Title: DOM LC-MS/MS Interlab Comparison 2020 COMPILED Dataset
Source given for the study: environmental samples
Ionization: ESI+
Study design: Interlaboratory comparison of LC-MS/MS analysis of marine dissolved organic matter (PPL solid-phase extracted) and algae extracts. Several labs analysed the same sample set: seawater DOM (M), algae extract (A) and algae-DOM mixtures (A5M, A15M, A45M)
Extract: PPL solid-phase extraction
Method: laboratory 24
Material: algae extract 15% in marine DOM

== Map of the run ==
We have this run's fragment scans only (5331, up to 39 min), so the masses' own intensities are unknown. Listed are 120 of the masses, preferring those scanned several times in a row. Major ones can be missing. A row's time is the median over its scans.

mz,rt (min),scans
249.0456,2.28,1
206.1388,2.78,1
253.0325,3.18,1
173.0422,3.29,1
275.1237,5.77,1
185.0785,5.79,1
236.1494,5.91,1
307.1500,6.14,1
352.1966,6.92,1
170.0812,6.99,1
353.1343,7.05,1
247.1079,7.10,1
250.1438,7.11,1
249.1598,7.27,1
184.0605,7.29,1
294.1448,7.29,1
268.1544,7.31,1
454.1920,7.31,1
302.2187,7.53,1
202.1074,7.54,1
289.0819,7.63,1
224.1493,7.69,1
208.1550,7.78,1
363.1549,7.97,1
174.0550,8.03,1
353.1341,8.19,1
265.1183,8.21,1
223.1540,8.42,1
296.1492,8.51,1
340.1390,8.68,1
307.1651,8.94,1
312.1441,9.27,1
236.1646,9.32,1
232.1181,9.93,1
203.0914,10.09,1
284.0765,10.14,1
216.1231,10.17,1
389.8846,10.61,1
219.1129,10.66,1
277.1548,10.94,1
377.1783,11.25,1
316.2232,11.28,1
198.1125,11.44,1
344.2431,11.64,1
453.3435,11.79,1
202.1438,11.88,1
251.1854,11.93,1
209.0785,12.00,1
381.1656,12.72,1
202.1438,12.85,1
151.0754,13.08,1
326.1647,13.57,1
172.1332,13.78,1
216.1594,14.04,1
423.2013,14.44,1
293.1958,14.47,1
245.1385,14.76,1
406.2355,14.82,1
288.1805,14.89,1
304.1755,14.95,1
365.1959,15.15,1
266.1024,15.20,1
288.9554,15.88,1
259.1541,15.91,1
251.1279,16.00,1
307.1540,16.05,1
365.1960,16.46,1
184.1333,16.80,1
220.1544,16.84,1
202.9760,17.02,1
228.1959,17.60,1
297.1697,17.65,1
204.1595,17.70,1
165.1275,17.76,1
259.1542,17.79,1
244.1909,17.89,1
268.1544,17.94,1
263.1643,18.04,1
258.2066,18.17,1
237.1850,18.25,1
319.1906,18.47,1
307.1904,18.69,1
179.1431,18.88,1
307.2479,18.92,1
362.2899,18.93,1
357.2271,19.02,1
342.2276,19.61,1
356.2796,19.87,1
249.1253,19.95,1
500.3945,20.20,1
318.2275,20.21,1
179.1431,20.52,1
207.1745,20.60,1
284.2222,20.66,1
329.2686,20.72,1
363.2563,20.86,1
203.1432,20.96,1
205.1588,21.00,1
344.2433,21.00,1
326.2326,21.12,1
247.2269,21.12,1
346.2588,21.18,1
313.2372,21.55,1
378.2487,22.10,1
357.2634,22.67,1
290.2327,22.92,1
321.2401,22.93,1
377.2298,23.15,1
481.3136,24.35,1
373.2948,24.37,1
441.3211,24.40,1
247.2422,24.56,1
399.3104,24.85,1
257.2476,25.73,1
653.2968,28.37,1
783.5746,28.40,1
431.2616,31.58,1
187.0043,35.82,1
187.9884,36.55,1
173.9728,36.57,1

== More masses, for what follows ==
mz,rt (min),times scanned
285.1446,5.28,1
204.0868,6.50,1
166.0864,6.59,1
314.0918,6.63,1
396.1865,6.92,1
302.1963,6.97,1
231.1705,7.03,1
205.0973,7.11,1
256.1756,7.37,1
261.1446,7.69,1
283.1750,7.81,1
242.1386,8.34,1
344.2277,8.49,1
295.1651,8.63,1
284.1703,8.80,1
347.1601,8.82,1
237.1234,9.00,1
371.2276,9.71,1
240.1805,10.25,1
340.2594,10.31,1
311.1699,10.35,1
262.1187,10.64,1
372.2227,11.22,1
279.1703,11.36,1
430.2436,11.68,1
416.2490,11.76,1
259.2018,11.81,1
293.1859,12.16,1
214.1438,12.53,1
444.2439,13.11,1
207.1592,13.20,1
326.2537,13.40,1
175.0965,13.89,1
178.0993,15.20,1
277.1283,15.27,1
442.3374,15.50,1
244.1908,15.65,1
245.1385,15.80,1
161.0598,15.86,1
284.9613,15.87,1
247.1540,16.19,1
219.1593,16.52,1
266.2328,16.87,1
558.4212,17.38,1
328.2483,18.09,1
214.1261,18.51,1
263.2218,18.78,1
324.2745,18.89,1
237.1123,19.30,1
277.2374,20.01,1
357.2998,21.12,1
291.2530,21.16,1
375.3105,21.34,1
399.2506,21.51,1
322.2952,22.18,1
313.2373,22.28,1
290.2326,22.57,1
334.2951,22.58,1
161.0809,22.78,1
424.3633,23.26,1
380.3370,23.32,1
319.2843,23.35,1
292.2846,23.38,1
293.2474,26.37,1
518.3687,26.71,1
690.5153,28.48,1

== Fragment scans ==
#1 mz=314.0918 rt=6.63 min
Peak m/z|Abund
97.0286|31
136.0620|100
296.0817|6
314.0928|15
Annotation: C11H15N5O4S, seen as [M+H]+. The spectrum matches 5'-Deoxy-5'-(methylsulfinyl)adenosine, S(C)(=O)CC1OC(n2cnc3c(N)ncnc32)C(O)C1O (MSI level 2).
Peak formulas, by exact mass:
97.0286: C5H5O2+
136.0620: C5H6N5+ protonated adenine
314.0928: C11H16N5O4S+ (precursor)

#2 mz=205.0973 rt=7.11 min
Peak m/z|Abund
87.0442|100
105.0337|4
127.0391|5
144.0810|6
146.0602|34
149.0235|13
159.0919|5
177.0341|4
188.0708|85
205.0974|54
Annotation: [M+H]+ of C11H12N2O2; best candidate, uncertain: Tryptophan, NC(Cc1c[nH]c2ccccc12)C(=O)O. Confidence 0.64.
Peak formulas, by exact mass:
87.0442: C4H7O2+
105.0337: C7H5O+
144.0810: C10H10N+ loss of CH3NO2
146.0602: C9H8NO+ loss of C2H5NO
159.0919: C10H11N2+ loss of CH2O2
188.0708: C11H10NO2+ loss of NH3
205.0974: C11H13N2O2+ (precursor)
Structure candidates for C11H12N2O2 [M+H]+, most likely first:
0.64 Tryptophan, NC(Cc1c[nH]c2ccccc12)C(=O)O
0.10 2-(1H-indol-3-ylmethylamino)acetic acid, O=C(O)CNCc1c[nH]c2ccccc12
0.26 something else

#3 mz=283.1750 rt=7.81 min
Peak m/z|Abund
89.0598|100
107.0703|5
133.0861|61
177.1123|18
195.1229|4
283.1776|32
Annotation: Hexaethylene glycol, C12H26O7, [M+H]+, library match (level 2). SMILES C(CO)OCCOCCOCCOCCOCCO.
Peak formulas, by exact mass:
89.0598: C4H9O2+
133.0861: C6H13O3+
177.1123: C8H17O4+
195.1229: C8H19O5+ loss of C4H8O2
283.1776: C12H27O7+ (precursor)

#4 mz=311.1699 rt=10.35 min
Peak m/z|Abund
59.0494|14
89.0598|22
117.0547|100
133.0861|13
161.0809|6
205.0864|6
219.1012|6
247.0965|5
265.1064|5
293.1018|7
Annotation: [M+H]+ of C13H26O8; a weak lead is COC(=O)COCCOCCOCCOCCOCCO or something close to it. Confidence 0.51.
Peak formulas, by exact mass:
59.0494: C3H7O+
89.0598: C4H9O2+
117.0547: C5H9O3+
133.0861: C6H13O3+
161.0809: C7H13O4+
Structure candidates for C13H26O8 [M+H]+, most likely first:
0.21 COC(=O)COCCOCCOCCOCCOCCO
0.79 something else

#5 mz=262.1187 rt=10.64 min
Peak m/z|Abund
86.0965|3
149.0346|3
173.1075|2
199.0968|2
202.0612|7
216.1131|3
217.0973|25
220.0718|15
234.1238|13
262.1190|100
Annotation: Putatively Imazapyr (C13H15N3O3, [M+H]+): CC(C)C1(C)N=C(c2ncccc2C(=O)O)NC1=O.
Peak formulas, by exact mass:
86.0965: C5H12N+
149.0346: C7H5N2O2+
173.1075: C11H13N2+ loss of C2H3NO3
202.0612: C10H8N3O2+ loss of C3H8O
216.1131: C12H14N3O+ loss of CH2O2
217.0973: C12H13N2O2+ loss of CH3NO
220.0718: C10H10N3O3+ loss of C3H6
234.1238: C12H16N3O2+ loss of CO
262.1190: C13H16N3O3+ (precursor)

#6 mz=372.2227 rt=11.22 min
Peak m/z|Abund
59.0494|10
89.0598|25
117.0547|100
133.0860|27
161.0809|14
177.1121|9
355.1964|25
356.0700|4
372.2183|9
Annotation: [M+NH4]+ of C15H30O9, probably COC(=O)COCCOCCOCCOCCOCCOCCO. Confidence 0.72.
Peak formulas, by exact mass:
59.0494: C3H7O+
89.0598: C4H9O2+
117.0547: C5H9O3+
133.0860: C6H13O3+
161.0809: C7H13O4+
177.1121: C8H17O4+
355.1964: C15H31O9+ loss of NH3
Structure candidates for C15H30O9 [M+NH4]+, most likely first:
0.72 COC(=O)COCCOCCOCCOCCOCCOCCO
0.05 O=C(O)CCOCCOCCOCCOCCOCCOCCO
0.23 something else

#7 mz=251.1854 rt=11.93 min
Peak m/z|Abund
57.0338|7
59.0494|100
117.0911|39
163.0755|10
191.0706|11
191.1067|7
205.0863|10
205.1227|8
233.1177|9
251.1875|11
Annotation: [M+H]+ of C12H26O5; best candidate, uncertain: Tetrapropylene glycol, CC(O)COC(C)COC(C)COC(C)CO. Confidence 0.67.
Peak formulas, by exact mass:
57.0338: C3H5O+
59.0494: C3H7O+
117.0911: C6H13O2+
251.1875: C12H27O5+ (precursor)
Structure candidates for C12H26O5 [M+H]+, most likely first:
0.67 Tetrapropylene glycol, CC(O)COC(C)COC(C)COC(C)CO
0.05 CC(O)COC(C)COCC(C)OCC(C)O
0.03 1-[2-[2-(2-hydroxypropoxy)propoxy]propoxy]propan-2-ol, CC(O)COCC(C)OCC(C)OCC(C)O
0.25 something else

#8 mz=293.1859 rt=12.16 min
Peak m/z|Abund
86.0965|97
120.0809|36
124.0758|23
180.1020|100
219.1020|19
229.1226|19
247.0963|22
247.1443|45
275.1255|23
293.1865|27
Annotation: [M+H]+ of C16H24N2O3; a weak lead is COC(=O)C(Cc1ccccc1)NC(=O)C(N)CC(C)C or something close to it. Confidence 0.52. Class: Carboxylic acids and derivatives.
Peak formulas, by exact mass:
86.0965: C5H12N+
120.0809: C8H10N+
124.0758: C7H10NO+
180.1020: C10H14NO2+
219.1020: C13H15O3+ loss of C3H10N2
229.1226: C15H17O2+
247.1443: C14H19N2O2+ loss of C2H6O
293.1865: C16H25N2O3+ (precursor)
Structure candidates for C16H24N2O3 [M+H]+, most likely first:
0.39 COC(=O)C(Cc1ccccc1)NC(=O)C(N)CC(C)C
0.61 something else

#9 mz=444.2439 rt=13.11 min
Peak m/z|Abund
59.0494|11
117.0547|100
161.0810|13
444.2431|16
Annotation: [M+NH4]+ of C18H34O11; a weak lead is COC(=O)COCCOCCOCCOCCOCCOCCOCC(=O)OC or something close to it. Confidence 0.51.
Peak formulas, by exact mass:
59.0494: C3H7O+
117.0547: C5H9O3+
161.0810: C7H13O4+
444.2431: C18H38NO11+ (precursor)
Structure candidates for C18H34O11 [M+NH4]+, most likely first:
0.34 COC(=O)COCCOCCOCCOCCOCCOCCOCC(=O)OC
0.04 O=C(O)CCOCCOCCOCCOCCOCCOCCOCCC(=O)O
0.62 something else

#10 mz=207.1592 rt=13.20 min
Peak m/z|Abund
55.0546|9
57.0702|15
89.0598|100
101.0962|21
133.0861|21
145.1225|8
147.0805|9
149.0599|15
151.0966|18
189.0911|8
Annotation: [M+H]+ of C10H22O4; best candidate, uncertain: Triethylene glycol monobutyl ether, CCCCOCCOCCOCCO. Confidence 0.64.
Peak formulas, by exact mass:
55.0546: C4H7+
57.0702: C4H9+
89.0598: C4H9O2+
101.0962: C6H13O+
133.0861: C6H13O3+ loss of C4H10O
145.1225: C8H17O2+ loss of C2H6O2
151.0966: C6H15O4+ loss of C4H8
Structure candidates for C10H22O4 [M+H]+, most likely first:
0.64 Triethylene glycol monobutyl ether, CCCCOCCOCCOCCO
0.36 something else

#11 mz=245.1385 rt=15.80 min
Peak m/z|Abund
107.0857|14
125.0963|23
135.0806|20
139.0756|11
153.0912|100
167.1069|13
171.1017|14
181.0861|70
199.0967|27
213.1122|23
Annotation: [M+H]+ of C12H20O5; a weak lead is dimethyl 4-oxodecanedioate, COC(=O)CCCCCC(=O)CCC(=O)OC or something close to it. Confidence 0.52.
Peak formulas, by exact mass:
107.0857: C8H11+
125.0963: C8H13O+
135.0806: C9H11O+
139.0756: C8H11O2+
153.0912: C9H13O2+ loss of C3H8O3
167.1069: C10H15O2+ loss of C2H6O3
171.1017: C9H15O3+ loss of C3H6O2
181.0861: C10H13O3+
199.0967: C10H15O4+ loss of C2H6O
213.1122: C11H17O4+ loss of CH4O
Structure candidates for C12H20O5 [M+H]+, most likely first:
0.38 dimethyl 4-oxodecanedioate, COC(=O)CCCCCC(=O)CCC(=O)OC
0.04 dimethyl 5-oxodecanedioate, COC(=O)CCCCC(=O)CCCC(=O)OC
0.03 dimethyl 2-(3-oxobutyl)hexanedioate, COC(=O)CCCC(CCC(C)=O)C(=O)OC
0.55 something else

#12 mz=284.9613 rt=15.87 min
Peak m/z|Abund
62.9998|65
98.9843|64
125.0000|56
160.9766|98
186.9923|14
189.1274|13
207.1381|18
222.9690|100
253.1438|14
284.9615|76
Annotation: [M+H]+ of C6H12Cl3O4P, probably Tris(2-chloroethyl) phosphate, O=P(OCCCl)(OCCCl)OCCCl. Confidence 0.72. Class: Organic phosphoric acids and derivatives.
Structure candidates for C6H12Cl3O4P [M+H]+, most likely first:
0.72 Tris(2-chloroethyl) phosphate, O=P(OCCCl)(OCCCl)OCCCl
0.28 something else

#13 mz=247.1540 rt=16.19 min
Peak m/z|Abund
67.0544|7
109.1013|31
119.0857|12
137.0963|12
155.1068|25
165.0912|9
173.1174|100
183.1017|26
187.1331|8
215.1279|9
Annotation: [M+H]+ of C12H22O5; a weak lead is dimethyl 2-hydroxydecanedioate, COC(=O)CCCCCCCC(O)C(=O)OC or something close to it. Confidence 0.51.
Peak formulas, by exact mass:
67.0544: C5H7+
109.1013: C8H13+
119.0857: C9H11+
137.0963: C9H13O+
155.1068: C9H15O2+ loss of C3H8O3
165.0912: C10H13O2+
173.1174: C9H17O3+ loss of C3H6O2
183.1017: C10H15O3+
187.1331: C10H19O3+ loss of C2H4O2
215.1279: C11H19O4+ loss of CH4O
Structure candidates for C12H22O5 [M+H]+, most likely first:
0.35 dimethyl 2-hydroxydecanedioate, COC(=O)CCCCCCCC(O)C(=O)OC
0.65 something else

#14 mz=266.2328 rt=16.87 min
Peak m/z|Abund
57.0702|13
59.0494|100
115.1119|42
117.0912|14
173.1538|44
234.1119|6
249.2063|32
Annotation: [M+NH4]+ of C13H28O4; a weak lead is Tri(propylene glycol) butyl ether, CCCCOCC(C)OCC(C)OCC(C)O or something close to it. Confidence 0.55. Class: Organooxygen compounds.
Peak formulas, by exact mass:
57.0702: C4H9+
59.0494: C3H7O+
115.1119: C7H15O+
117.0912: C6H13O2+
173.1538: C10H21O2+
249.2063: C13H29O4+ loss of NH3
Structure candidates for C13H28O4 [M+NH4]+, most likely first:
0.37 Tri(propylene glycol) butyl ether, CCCCOCC(C)OCC(C)OCC(C)O
0.14 3-[3-(3-butoxypropoxy)propoxy]propan-1-ol, CCCCOCCCOCCCOCCCO
0.49 something else

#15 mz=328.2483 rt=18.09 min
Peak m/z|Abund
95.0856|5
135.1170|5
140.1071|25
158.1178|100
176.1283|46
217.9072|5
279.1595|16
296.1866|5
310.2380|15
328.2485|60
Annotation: [M+H]+ of C18H33NO4; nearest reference CC(C)CC1NC(=O)CCCCCCCC(C)OC(=O)CC1O, or a close isomer.
Peak formulas, by exact mass:
135.1170: C10H15+
140.1071: C8H14NO+
158.1178: C8H16NO2+
176.1283: C8H18NO3+
310.2380: C18H32NO3+ loss of H2O
328.2485: C18H34NO4+ (precursor)

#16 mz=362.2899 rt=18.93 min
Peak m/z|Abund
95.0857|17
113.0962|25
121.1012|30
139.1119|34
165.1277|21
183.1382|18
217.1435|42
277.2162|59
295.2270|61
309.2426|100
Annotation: A weak lead: FA 18:1;O3 methyl ester, C19H36O5, [M+NH4]+. Confidence 0.54.
Peak formulas, by exact mass:
95.0857: C7H11+
113.0962: C7H13O+
121.1012: C9H13+
139.1119: C9H15O+
165.1277: C11H17O+
183.1382: C11H19O2+
217.1435: C11H21O4+
277.2162: C18H29O2+
295.2270: C18H31O3+
309.2426: C19H33O3+ loss of 2 H2O + NH3

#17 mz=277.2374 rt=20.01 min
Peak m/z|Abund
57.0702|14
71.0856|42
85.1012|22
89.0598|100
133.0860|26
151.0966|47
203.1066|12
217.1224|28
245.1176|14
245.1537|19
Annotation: [M+H]+ of C15H32O4; a weak lead is 2-[2-(2-nonoxyethoxy)ethoxy]ethanol, CCCCCCCCCOCCOCCOCCO or something close to it. Confidence 0.50.
Peak formulas, by exact mass:
57.0702: C4H9+
71.0856: C5H11+
85.1012: C6H13+
151.0966: C6H15O4+
Structure candidates for C15H32O4 [M+H]+, most likely first:
0.25 2-[2-(2-nonoxyethoxy)ethoxy]ethanol, CCCCCCCCCOCCOCCOCCO
0.75 something else

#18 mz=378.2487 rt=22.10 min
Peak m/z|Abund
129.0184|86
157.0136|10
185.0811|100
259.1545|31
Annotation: [M+NH4]+ of C18H32O7, probably Tributyl citrate, CCCCOC(=O)CC(O)(CC(=O)OCCCC)C(=O)OCCCC. Confidence 0.71.
Peak formulas, by exact mass:
129.0184: C5H5O4+
157.0136: C6H5O5+
185.0811: C9H13O4+
259.1545: C13H23O5+
Structure candidates for C18H32O7 [M+NH4]+, most likely first:
0.71 Tributyl citrate, CCCCOC(=O)CC(O)(CC(=O)OCCCC)C(=O)OCCCC
0.05 tris(2-methylpropyl) 2-hydroxypropane-1,2,3-tricarboxylate, CC(C)COC(=O)CC(O)(CC(=O)OCC(C)C)C(=O)OCC(C)C
0.03 dibutyl 2-(1-butylperoxyethenyl)-2-hydroxybutanedioate, C=C(OOCCCC)C(O)(CC(=O)OCCCC)C(=O)OCCCC
0.21 something else

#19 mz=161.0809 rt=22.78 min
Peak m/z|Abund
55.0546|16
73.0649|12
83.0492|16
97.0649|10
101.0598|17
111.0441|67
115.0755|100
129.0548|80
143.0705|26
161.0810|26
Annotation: [M+H]+ of C7H12O4; a weak lead is Methyl hexanedioate, COC(=O)CCCCC(=O)O or something close to it. Confidence 0.53.
Peak formulas, by exact mass:
55.0546: C4H7+
73.0649: C4H9O+ loss of C3H4O3
83.0492: C5H7O+ loss of C2H6O3
97.0649: C6H9O+ loss of CH2O2 + H2O
101.0598: C5H9O2+ loss of C2H4O2
111.0441: C6H7O2+
115.0755: C6H11O2+ loss of CH2O2
129.0548: C6H9O3+ loss of CH4O
143.0705: C7H11O3+ loss of H2O
161.0810: C7H13O4+ (precursor)
Structure candidates for C7H12O4 [M+H]+, most likely first:
0.27 Methyl hexanedioate, COC(=O)CCCCC(=O)O
0.07 pimelic acid, O=C(O)CCCCCC(=O)O
0.66 something else

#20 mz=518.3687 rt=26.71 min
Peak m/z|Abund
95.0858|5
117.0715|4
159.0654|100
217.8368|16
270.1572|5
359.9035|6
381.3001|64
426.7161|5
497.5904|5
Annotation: [M+NH4]+ of C27H48O8; a weak lead is 2,3-diacetyloxypropyl 9-acetyloxyoctadecanoate, CCCCCCCCCC(CCCCCCCC(=O)OCC(COC(C)=O)OC(C)=O)OC(C)=O or something close to it. Confidence 0.52.
Peak formulas, by exact mass:
95.0858: C7H11+
159.0654: C7H11O4+
381.3001: C23H41O4+

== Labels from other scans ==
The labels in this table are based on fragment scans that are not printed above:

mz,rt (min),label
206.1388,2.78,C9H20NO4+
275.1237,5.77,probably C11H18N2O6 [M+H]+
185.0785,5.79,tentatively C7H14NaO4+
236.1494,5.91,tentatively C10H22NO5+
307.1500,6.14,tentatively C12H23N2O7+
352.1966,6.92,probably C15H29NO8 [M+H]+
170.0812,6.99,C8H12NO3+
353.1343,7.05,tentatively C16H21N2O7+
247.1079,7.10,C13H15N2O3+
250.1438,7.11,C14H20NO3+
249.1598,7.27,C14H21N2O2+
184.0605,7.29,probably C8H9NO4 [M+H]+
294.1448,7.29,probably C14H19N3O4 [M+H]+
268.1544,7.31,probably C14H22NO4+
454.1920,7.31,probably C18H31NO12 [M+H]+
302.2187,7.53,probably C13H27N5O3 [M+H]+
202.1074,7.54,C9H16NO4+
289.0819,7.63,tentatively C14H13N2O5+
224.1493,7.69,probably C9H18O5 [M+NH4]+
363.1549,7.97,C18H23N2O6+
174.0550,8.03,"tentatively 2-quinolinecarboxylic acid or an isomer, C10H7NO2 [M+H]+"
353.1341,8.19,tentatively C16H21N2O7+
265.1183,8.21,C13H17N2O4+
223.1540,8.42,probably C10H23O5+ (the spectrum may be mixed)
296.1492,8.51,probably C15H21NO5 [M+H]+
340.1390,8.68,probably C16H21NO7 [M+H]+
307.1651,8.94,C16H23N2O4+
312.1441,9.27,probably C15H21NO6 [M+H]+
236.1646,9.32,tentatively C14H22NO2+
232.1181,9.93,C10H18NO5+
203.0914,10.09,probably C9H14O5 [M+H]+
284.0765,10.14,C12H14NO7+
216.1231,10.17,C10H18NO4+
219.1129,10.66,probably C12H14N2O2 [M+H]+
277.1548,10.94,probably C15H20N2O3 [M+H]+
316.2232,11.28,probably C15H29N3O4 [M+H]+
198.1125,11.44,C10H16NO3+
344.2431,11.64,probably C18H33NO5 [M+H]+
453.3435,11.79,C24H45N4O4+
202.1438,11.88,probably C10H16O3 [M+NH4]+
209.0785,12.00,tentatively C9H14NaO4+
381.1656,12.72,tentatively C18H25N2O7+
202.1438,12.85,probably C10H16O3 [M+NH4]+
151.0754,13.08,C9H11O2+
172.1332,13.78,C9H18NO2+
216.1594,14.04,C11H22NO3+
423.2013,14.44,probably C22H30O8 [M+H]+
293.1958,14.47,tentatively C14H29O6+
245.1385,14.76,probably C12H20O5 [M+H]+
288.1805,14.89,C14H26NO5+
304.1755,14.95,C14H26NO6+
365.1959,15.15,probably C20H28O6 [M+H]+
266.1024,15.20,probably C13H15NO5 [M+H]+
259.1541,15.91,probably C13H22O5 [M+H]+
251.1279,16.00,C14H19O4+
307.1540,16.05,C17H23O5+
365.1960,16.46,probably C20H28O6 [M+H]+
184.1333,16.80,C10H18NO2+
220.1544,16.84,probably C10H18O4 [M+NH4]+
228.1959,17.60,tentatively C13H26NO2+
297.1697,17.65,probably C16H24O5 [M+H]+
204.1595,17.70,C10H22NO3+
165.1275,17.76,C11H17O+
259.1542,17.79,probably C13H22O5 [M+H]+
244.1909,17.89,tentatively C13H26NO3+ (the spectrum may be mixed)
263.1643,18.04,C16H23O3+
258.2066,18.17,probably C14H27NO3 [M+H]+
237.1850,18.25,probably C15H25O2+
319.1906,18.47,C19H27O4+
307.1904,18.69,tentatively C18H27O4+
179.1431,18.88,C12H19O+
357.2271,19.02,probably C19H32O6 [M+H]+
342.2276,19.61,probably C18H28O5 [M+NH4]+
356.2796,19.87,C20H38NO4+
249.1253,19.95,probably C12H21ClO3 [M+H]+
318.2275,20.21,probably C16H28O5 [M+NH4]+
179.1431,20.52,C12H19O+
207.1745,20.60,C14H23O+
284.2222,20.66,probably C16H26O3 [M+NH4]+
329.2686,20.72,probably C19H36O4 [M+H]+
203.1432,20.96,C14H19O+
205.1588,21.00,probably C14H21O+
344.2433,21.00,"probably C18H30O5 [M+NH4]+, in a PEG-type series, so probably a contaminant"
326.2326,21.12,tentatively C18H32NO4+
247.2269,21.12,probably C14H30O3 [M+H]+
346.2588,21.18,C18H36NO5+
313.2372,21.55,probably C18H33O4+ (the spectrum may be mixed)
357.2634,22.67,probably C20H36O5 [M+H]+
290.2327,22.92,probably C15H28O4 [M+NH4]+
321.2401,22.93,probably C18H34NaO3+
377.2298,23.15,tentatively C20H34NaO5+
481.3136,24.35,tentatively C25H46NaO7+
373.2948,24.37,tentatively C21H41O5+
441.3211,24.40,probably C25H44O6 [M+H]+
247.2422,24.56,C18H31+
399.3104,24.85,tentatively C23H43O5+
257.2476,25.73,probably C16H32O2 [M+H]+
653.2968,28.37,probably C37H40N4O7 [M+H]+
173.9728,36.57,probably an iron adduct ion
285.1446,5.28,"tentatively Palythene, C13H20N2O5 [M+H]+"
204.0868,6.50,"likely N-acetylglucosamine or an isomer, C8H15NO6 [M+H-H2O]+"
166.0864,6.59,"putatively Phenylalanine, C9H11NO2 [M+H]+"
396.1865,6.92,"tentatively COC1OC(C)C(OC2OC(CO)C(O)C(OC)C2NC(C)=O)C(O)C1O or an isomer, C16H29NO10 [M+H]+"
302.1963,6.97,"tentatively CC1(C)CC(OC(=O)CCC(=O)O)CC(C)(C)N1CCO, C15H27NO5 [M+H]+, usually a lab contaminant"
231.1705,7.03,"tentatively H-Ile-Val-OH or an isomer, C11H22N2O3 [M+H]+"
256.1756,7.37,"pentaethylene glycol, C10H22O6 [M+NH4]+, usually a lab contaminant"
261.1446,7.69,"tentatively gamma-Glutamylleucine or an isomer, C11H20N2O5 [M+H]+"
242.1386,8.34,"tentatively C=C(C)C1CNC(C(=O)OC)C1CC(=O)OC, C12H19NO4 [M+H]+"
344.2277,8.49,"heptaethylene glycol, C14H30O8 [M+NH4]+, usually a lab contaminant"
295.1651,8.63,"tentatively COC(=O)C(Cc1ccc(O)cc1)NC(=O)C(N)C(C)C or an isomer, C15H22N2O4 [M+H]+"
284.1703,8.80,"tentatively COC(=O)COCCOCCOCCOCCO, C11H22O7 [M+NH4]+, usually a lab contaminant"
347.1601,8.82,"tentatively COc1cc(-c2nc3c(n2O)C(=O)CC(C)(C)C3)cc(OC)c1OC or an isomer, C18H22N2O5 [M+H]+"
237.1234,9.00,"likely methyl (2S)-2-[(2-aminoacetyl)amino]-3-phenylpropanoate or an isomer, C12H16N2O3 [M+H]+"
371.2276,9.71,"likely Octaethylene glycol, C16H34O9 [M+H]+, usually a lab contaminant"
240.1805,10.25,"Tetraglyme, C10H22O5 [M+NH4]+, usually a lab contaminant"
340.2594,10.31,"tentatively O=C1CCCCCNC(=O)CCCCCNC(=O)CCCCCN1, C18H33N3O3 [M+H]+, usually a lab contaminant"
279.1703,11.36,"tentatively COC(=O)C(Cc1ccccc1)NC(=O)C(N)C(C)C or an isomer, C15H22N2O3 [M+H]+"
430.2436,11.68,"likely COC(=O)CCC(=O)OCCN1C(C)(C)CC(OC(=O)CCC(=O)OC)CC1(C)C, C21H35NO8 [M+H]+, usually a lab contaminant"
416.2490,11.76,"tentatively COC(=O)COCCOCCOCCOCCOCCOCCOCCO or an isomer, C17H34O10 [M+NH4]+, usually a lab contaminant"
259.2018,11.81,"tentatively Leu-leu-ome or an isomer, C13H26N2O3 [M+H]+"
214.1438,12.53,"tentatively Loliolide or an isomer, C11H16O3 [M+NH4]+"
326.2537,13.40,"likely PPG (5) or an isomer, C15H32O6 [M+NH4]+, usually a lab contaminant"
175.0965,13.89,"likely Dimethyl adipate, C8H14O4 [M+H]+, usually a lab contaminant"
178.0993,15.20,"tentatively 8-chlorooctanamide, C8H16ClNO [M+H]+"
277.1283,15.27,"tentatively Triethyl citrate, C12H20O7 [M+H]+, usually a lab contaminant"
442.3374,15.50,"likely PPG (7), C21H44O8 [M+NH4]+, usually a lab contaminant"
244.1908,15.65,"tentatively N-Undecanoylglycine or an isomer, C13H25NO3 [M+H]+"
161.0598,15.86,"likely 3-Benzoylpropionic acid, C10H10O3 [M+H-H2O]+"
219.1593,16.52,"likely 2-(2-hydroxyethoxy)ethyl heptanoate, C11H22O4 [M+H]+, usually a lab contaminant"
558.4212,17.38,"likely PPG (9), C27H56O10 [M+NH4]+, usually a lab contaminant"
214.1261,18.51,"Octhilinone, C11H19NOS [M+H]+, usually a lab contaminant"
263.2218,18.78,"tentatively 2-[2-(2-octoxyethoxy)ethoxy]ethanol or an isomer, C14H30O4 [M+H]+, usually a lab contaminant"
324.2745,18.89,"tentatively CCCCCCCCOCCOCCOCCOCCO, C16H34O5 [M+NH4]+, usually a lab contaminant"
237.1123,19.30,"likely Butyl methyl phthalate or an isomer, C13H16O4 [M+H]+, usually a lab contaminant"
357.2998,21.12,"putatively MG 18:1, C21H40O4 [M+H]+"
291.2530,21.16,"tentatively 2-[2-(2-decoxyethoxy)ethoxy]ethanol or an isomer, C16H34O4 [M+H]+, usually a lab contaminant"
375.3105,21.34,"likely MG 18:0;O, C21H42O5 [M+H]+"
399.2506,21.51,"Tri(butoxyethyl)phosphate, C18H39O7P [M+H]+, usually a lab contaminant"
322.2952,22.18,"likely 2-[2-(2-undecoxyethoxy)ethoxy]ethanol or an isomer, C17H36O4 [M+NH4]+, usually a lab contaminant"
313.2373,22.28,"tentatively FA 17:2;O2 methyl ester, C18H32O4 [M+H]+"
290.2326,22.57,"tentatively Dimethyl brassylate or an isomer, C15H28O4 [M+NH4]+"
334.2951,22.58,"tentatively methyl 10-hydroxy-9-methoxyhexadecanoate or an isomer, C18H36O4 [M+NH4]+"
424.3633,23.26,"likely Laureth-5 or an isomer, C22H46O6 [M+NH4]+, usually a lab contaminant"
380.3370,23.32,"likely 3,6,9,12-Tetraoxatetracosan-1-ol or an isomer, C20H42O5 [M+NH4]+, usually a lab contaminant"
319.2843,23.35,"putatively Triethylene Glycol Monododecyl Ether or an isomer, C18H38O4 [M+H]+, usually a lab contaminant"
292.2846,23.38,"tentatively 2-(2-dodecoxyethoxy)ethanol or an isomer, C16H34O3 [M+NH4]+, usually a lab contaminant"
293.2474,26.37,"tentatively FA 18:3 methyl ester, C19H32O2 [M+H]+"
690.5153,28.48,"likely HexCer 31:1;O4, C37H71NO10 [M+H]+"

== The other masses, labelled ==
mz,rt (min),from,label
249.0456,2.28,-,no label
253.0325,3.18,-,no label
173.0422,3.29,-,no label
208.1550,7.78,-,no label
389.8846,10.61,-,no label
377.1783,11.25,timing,"probably [M+Na]+ of the molecule that gives 372.2227 (likely COC(=O)COCCOCCOCCOCCOCCOCCO), usually a lab contaminant"
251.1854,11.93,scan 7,"tentatively Tetrapropylene glycol, C12H26O5 [M+H]+, usually a lab contaminant"
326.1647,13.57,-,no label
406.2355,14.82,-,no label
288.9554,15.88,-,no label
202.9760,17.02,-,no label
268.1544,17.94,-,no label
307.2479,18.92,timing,"probably [M+H]+ of the molecule that gives 324.2745 (tentatively CCCCCCCCOCCOCCOCCOCCO), usually a lab contaminant"
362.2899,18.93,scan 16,"tentatively FA 18:1;O3 methyl ester, C19H36O5 [M+NH4]+"
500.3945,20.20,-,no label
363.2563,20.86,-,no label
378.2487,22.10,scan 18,"likely Tributyl citrate, C18H32O7 [M+NH4]+, usually a lab contaminant"
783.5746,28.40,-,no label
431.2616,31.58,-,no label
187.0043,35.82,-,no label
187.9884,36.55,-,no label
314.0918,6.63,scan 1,"putatively 5'-Deoxy-5'-(methylsulfinyl)adenosine, C11H15N5O4S [M+H]+"
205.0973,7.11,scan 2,"tentatively Tryptophan, C11H12N2O2 [M+H]+"
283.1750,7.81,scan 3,"putatively Hexaethylene glycol, C12H26O7 [M+H]+, usually a lab contaminant"
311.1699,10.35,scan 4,"tentatively COC(=O)COCCOCCOCCOCCOCCO or an isomer, C13H26O8 [M+H]+, usually a lab contaminant"
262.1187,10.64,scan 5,"putatively Imazapyr, C13H15N3O3 [M+H]+"
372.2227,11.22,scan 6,"likely COC(=O)COCCOCCOCCOCCOCCOCCO, C15H30O9 [M+NH4]+, usually a lab contaminant"
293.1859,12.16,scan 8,"tentatively COC(=O)C(Cc1ccccc1)NC(=O)C(N)CC(C)C or an isomer, C16H24N2O3 [M+H]+"
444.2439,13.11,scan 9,"tentatively COC(=O)COCCOCCOCCOCCOCCOCCOCC(=O)OC or an isomer, C18H34O11 [M+NH4]+, usually a lab contaminant"
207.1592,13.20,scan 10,"tentatively Triethylene glycol monobutyl ether, C10H22O4 [M+H]+, usually a lab contaminant"
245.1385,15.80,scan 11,"tentatively dimethyl 4-oxodecanedioate or an isomer, C12H20O5 [M+H]+"
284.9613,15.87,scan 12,"likely Tris(2-chloroethyl) phosphate, C6H12Cl3O4P [M+H]+, usually a lab contaminant"
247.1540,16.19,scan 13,"tentatively dimethyl 2-hydroxydecanedioate or an isomer, C12H22O5 [M+H]+"
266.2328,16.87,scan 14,"tentatively Tri(propylene glycol) butyl ether or an isomer, C13H28O4 [M+NH4]+, usually a lab contaminant"
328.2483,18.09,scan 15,"tentatively CC(C)CC1NC(=O)CCCCCCCC(C)OC(=O)CC1O or an isomer, C18H33NO4 [M+H]+"
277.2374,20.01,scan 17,"tentatively 2-[2-(2-nonoxyethoxy)ethoxy]ethanol or an isomer, C15H32O4 [M+H]+, usually a lab contaminant"
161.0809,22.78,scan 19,"tentatively Methyl hexanedioate or an isomer, C7H12O4 [M+H]+"
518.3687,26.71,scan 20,"tentatively 2,3-diacetyloxypropyl 9-acetyloxyoctadecanoate or an isomer, C27H48O8 [M+NH4]+"

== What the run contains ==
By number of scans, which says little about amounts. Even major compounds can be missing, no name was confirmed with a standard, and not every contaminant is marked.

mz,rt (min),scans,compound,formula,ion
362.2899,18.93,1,tentatively FA 18:1;O3 methyl ester,C19H36O5,[M+NH4]+
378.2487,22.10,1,"likely Tributyl citrate, usually a lab contaminant",C18H32O7,[M+NH4]+
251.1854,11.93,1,"tentatively Tetrapropylene glycol, usually a lab contaminant",C12H26O5,[M+H]+
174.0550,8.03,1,tentatively 2-quinolinecarboxylic acid or an isomer,C10H7NO2,[M+H]+
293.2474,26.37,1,tentatively FA 18:3 methyl ester,C19H32O2,[M+H]+
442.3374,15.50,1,"likely PPG (7), usually a lab contaminant",C21H44O8,[M+NH4]+
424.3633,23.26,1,"likely Laureth-5 or an isomer, usually a lab contaminant",C22H46O6,[M+NH4]+
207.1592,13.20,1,"tentatively Triethylene glycol monobutyl ether, usually a lab contaminant",C10H22O4,[M+H]+
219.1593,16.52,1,"likely 2-(2-hydroxyethoxy)ethyl heptanoate, usually a lab contaminant",C11H22O4,[M+H]+
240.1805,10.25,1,"Tetraglyme, usually a lab contaminant",C10H22O5,[M+NH4]+
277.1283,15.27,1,"tentatively Triethyl citrate, usually a lab contaminant",C12H20O7,[M+H]+
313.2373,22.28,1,tentatively FA 17:2;O2 methyl ester,C18H32O4,[M+H]+
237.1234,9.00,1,likely methyl (2S)-2-[(2-aminoacetyl)amino]-3-phenylpropanoate or an isomer,C12H16N2O3,[M+H]+
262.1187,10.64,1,putatively Imazapyr,C13H15N3O3,[M+H]+
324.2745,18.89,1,"tentatively CCCCCCCCOCCOCCOCCOCCO, usually a lab contaminant",C16H34O5,[M+NH4]+
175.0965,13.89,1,"likely Dimethyl adipate, usually a lab contaminant",C8H14O4,[M+H]+
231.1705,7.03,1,tentatively H-Ile-Val-OH or an isomer,C11H22N2O3,[M+H]+
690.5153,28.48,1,likely HexCer 31:1;O4,C37H71NO10,[M+H]+
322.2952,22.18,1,"likely 2-[2-(2-undecoxyethoxy)ethoxy]ethanol or an isomer, usually a lab contaminant",C17H36O4,[M+NH4]+
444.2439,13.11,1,"tentatively COC(=O)COCCOCCOCCOCCOCCOCCOCC(=O)OC or an isomer, usually a lab contaminant",C18H34O11,[M+NH4]+
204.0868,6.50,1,likely N-acetylglucosamine or an isomer,C8H15NO6,[M+H-H2O]+
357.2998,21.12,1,putatively MG 18:1,C21H40O4,[M+H]+
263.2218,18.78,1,"tentatively 2-[2-(2-octoxyethoxy)ethoxy]ethanol or an isomer, usually a lab contaminant",C14H30O4,[M+H]+
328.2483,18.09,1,tentatively CC(C)CC1NC(=O)CCCCCCCC(C)OC(=O)CC1O or an isomer,C18H33NO4,[M+H]+
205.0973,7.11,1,tentatively Tryptophan,C11H12N2O2,[M+H]+
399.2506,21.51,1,"Tri(butoxyethyl)phosphate, usually a lab contaminant",C18H39O7P,[M+H]+
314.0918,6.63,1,putatively 5'-Deoxy-5'-(methylsulfinyl)adenosine,C11H15N5O4S,[M+H]+
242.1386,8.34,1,tentatively C=C(C)C1CNC(C(=O)OC)C1CC(=O)OC,C12H19NO4,[M+H]+
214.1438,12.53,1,tentatively Loliolide or an isomer,C11H16O3,[M+NH4]+
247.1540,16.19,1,tentatively dimethyl 2-hydroxydecanedioate or an isomer,C12H22O5,[M+H]+
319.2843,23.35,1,"putatively Triethylene Glycol Monododecyl Ether or an isomer, usually a lab contaminant",C18H38O4,[M+H]+
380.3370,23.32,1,"likely 3,6,9,12-Tetraoxatetracosan-1-ol or an isomer, usually a lab contaminant",C20H42O5,[M+NH4]+
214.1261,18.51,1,"Octhilinone, usually a lab contaminant",C11H19NOS,[M+H]+
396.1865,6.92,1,tentatively COC1OC(C)C(OC2OC(CO)C(O)C(OC)C2NC(C)=O)C(O)C1O or an isomer,C16H29NO10,[M+H]+
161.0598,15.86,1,likely 3-Benzoylpropionic acid,C10H10O3,[M+H-H2O]+
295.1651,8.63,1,tentatively COC(=O)C(Cc1ccc(O)cc1)NC(=O)C(N)C(C)C or an isomer,C15H22N2O4,[M+H]+
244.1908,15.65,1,tentatively N-Undecanoylglycine or an isomer,C13H25NO3,[M+H]+
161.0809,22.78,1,tentatively Methyl hexanedioate or an isomer,C7H12O4,[M+H]+
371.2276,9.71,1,"likely Octaethylene glycol, usually a lab contaminant",C16H34O9,[M+H]+
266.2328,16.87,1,"tentatively Tri(propylene glycol) butyl ether or an isomer, usually a lab contaminant",C13H28O4,[M+NH4]+
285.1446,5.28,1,tentatively Palythene,C13H20N2O5,[M+H]+
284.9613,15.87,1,"likely Tris(2-chloroethyl) phosphate, usually a lab contaminant",C6H12Cl3O4P,[M+H]+
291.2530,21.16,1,"tentatively 2-[2-(2-decoxyethoxy)ethoxy]ethanol or an isomer, usually a lab contaminant",C16H34O4,[M+H]+
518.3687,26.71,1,"tentatively 2,3-diacetyloxypropyl 9-acetyloxyoctadecanoate or an isomer",C27H48O8,[M+NH4]+
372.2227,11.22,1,"likely COC(=O)COCCOCCOCCOCCOCCOCCO, usually a lab contaminant",C15H30O9,[M+NH4]+
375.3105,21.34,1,likely MG 18:0;O,C21H42O5,[M+H]+
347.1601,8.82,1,tentatively COc1cc(-c2nc3c(n2O)C(=O)CC(C)(C)C3)cc(OC)c1OC or an isomer,C18H22N2O5,[M+H]+
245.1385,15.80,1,tentatively dimethyl 4-oxodecanedioate or an isomer,C12H20O5,[M+H]+
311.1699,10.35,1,"tentatively COC(=O)COCCOCCOCCOCCOCCO or an isomer, usually a lab contaminant",C13H26O8,[M+H]+
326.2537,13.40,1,"likely PPG (5) or an isomer, usually a lab contaminant",C15H32O6,[M+NH4]+
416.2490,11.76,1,"tentatively COC(=O)COCCOCCOCCOCCOCCOCCOCCO or an isomer, usually a lab contaminant",C17H34O10,[M+NH4]+
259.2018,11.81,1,tentatively Leu-leu-ome or an isomer,C13H26N2O3,[M+H]+
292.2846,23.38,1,"tentatively 2-(2-dodecoxyethoxy)ethanol or an isomer, usually a lab contaminant",C16H34O3,[M+NH4]+
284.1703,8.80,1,"tentatively COC(=O)COCCOCCOCCOCCO, usually a lab contaminant",C11H22O7,[M+NH4]+
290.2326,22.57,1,tentatively Dimethyl brassylate or an isomer,C15H28O4,[M+NH4]+
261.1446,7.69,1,tentatively gamma-Glutamylleucine or an isomer,C11H20N2O5,[M+H]+
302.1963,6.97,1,"tentatively CC1(C)CC(OC(=O)CCC(=O)O)CC(C)(C)N1CCO, usually a lab contaminant",C15H27NO5,[M+H]+
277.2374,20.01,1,"tentatively 2-[2-(2-nonoxyethoxy)ethoxy]ethanol or an isomer, usually a lab contaminant",C15H32O4,[M+H]+
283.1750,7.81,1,"putatively Hexaethylene glycol, usually a lab contaminant",C12H26O7,[M+H]+
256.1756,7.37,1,"pentaethylene glycol, usually a lab contaminant",C10H22O6,[M+NH4]+
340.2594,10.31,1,"tentatively O=C1CCCCCNC(=O)CCCCCNC(=O)CCCCCN1, usually a lab contaminant",C18H33N3O3,[M+H]+
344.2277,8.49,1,"heptaethylene glycol, usually a lab contaminant",C14H30O8,[M+NH4]+
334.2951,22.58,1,tentatively methyl 10-hydroxy-9-methoxyhexadecanoate or an isomer,C18H36O4,[M+NH4]+
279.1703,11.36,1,tentatively COC(=O)C(Cc1ccccc1)NC(=O)C(N)C(C)C or an isomer,C15H22N2O3,[M+H]+
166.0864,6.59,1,putatively Phenylalanine,C9H11NO2,[M+H]+
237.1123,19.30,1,"likely Butyl methyl phthalate or an isomer, usually a lab contaminant",C13H16O4,[M+H]+
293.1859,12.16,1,tentatively COC(=O)C(Cc1ccccc1)NC(=O)C(N)CC(C)C or an isomer,C16H24N2O3,[M+H]+
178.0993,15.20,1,tentatively 8-chlorooctanamide,C8H16ClNO,[M+H]+
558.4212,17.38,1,"likely PPG (9), usually a lab contaminant",C27H56O10,[M+NH4]+
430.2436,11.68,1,"likely COC(=O)CCC(=O)OCCN1C(C)(C)CC(OC(=O)CCC(=O)OC)CC1(C)C, usually a lab contaminant",C21H35NO8,[M+H]+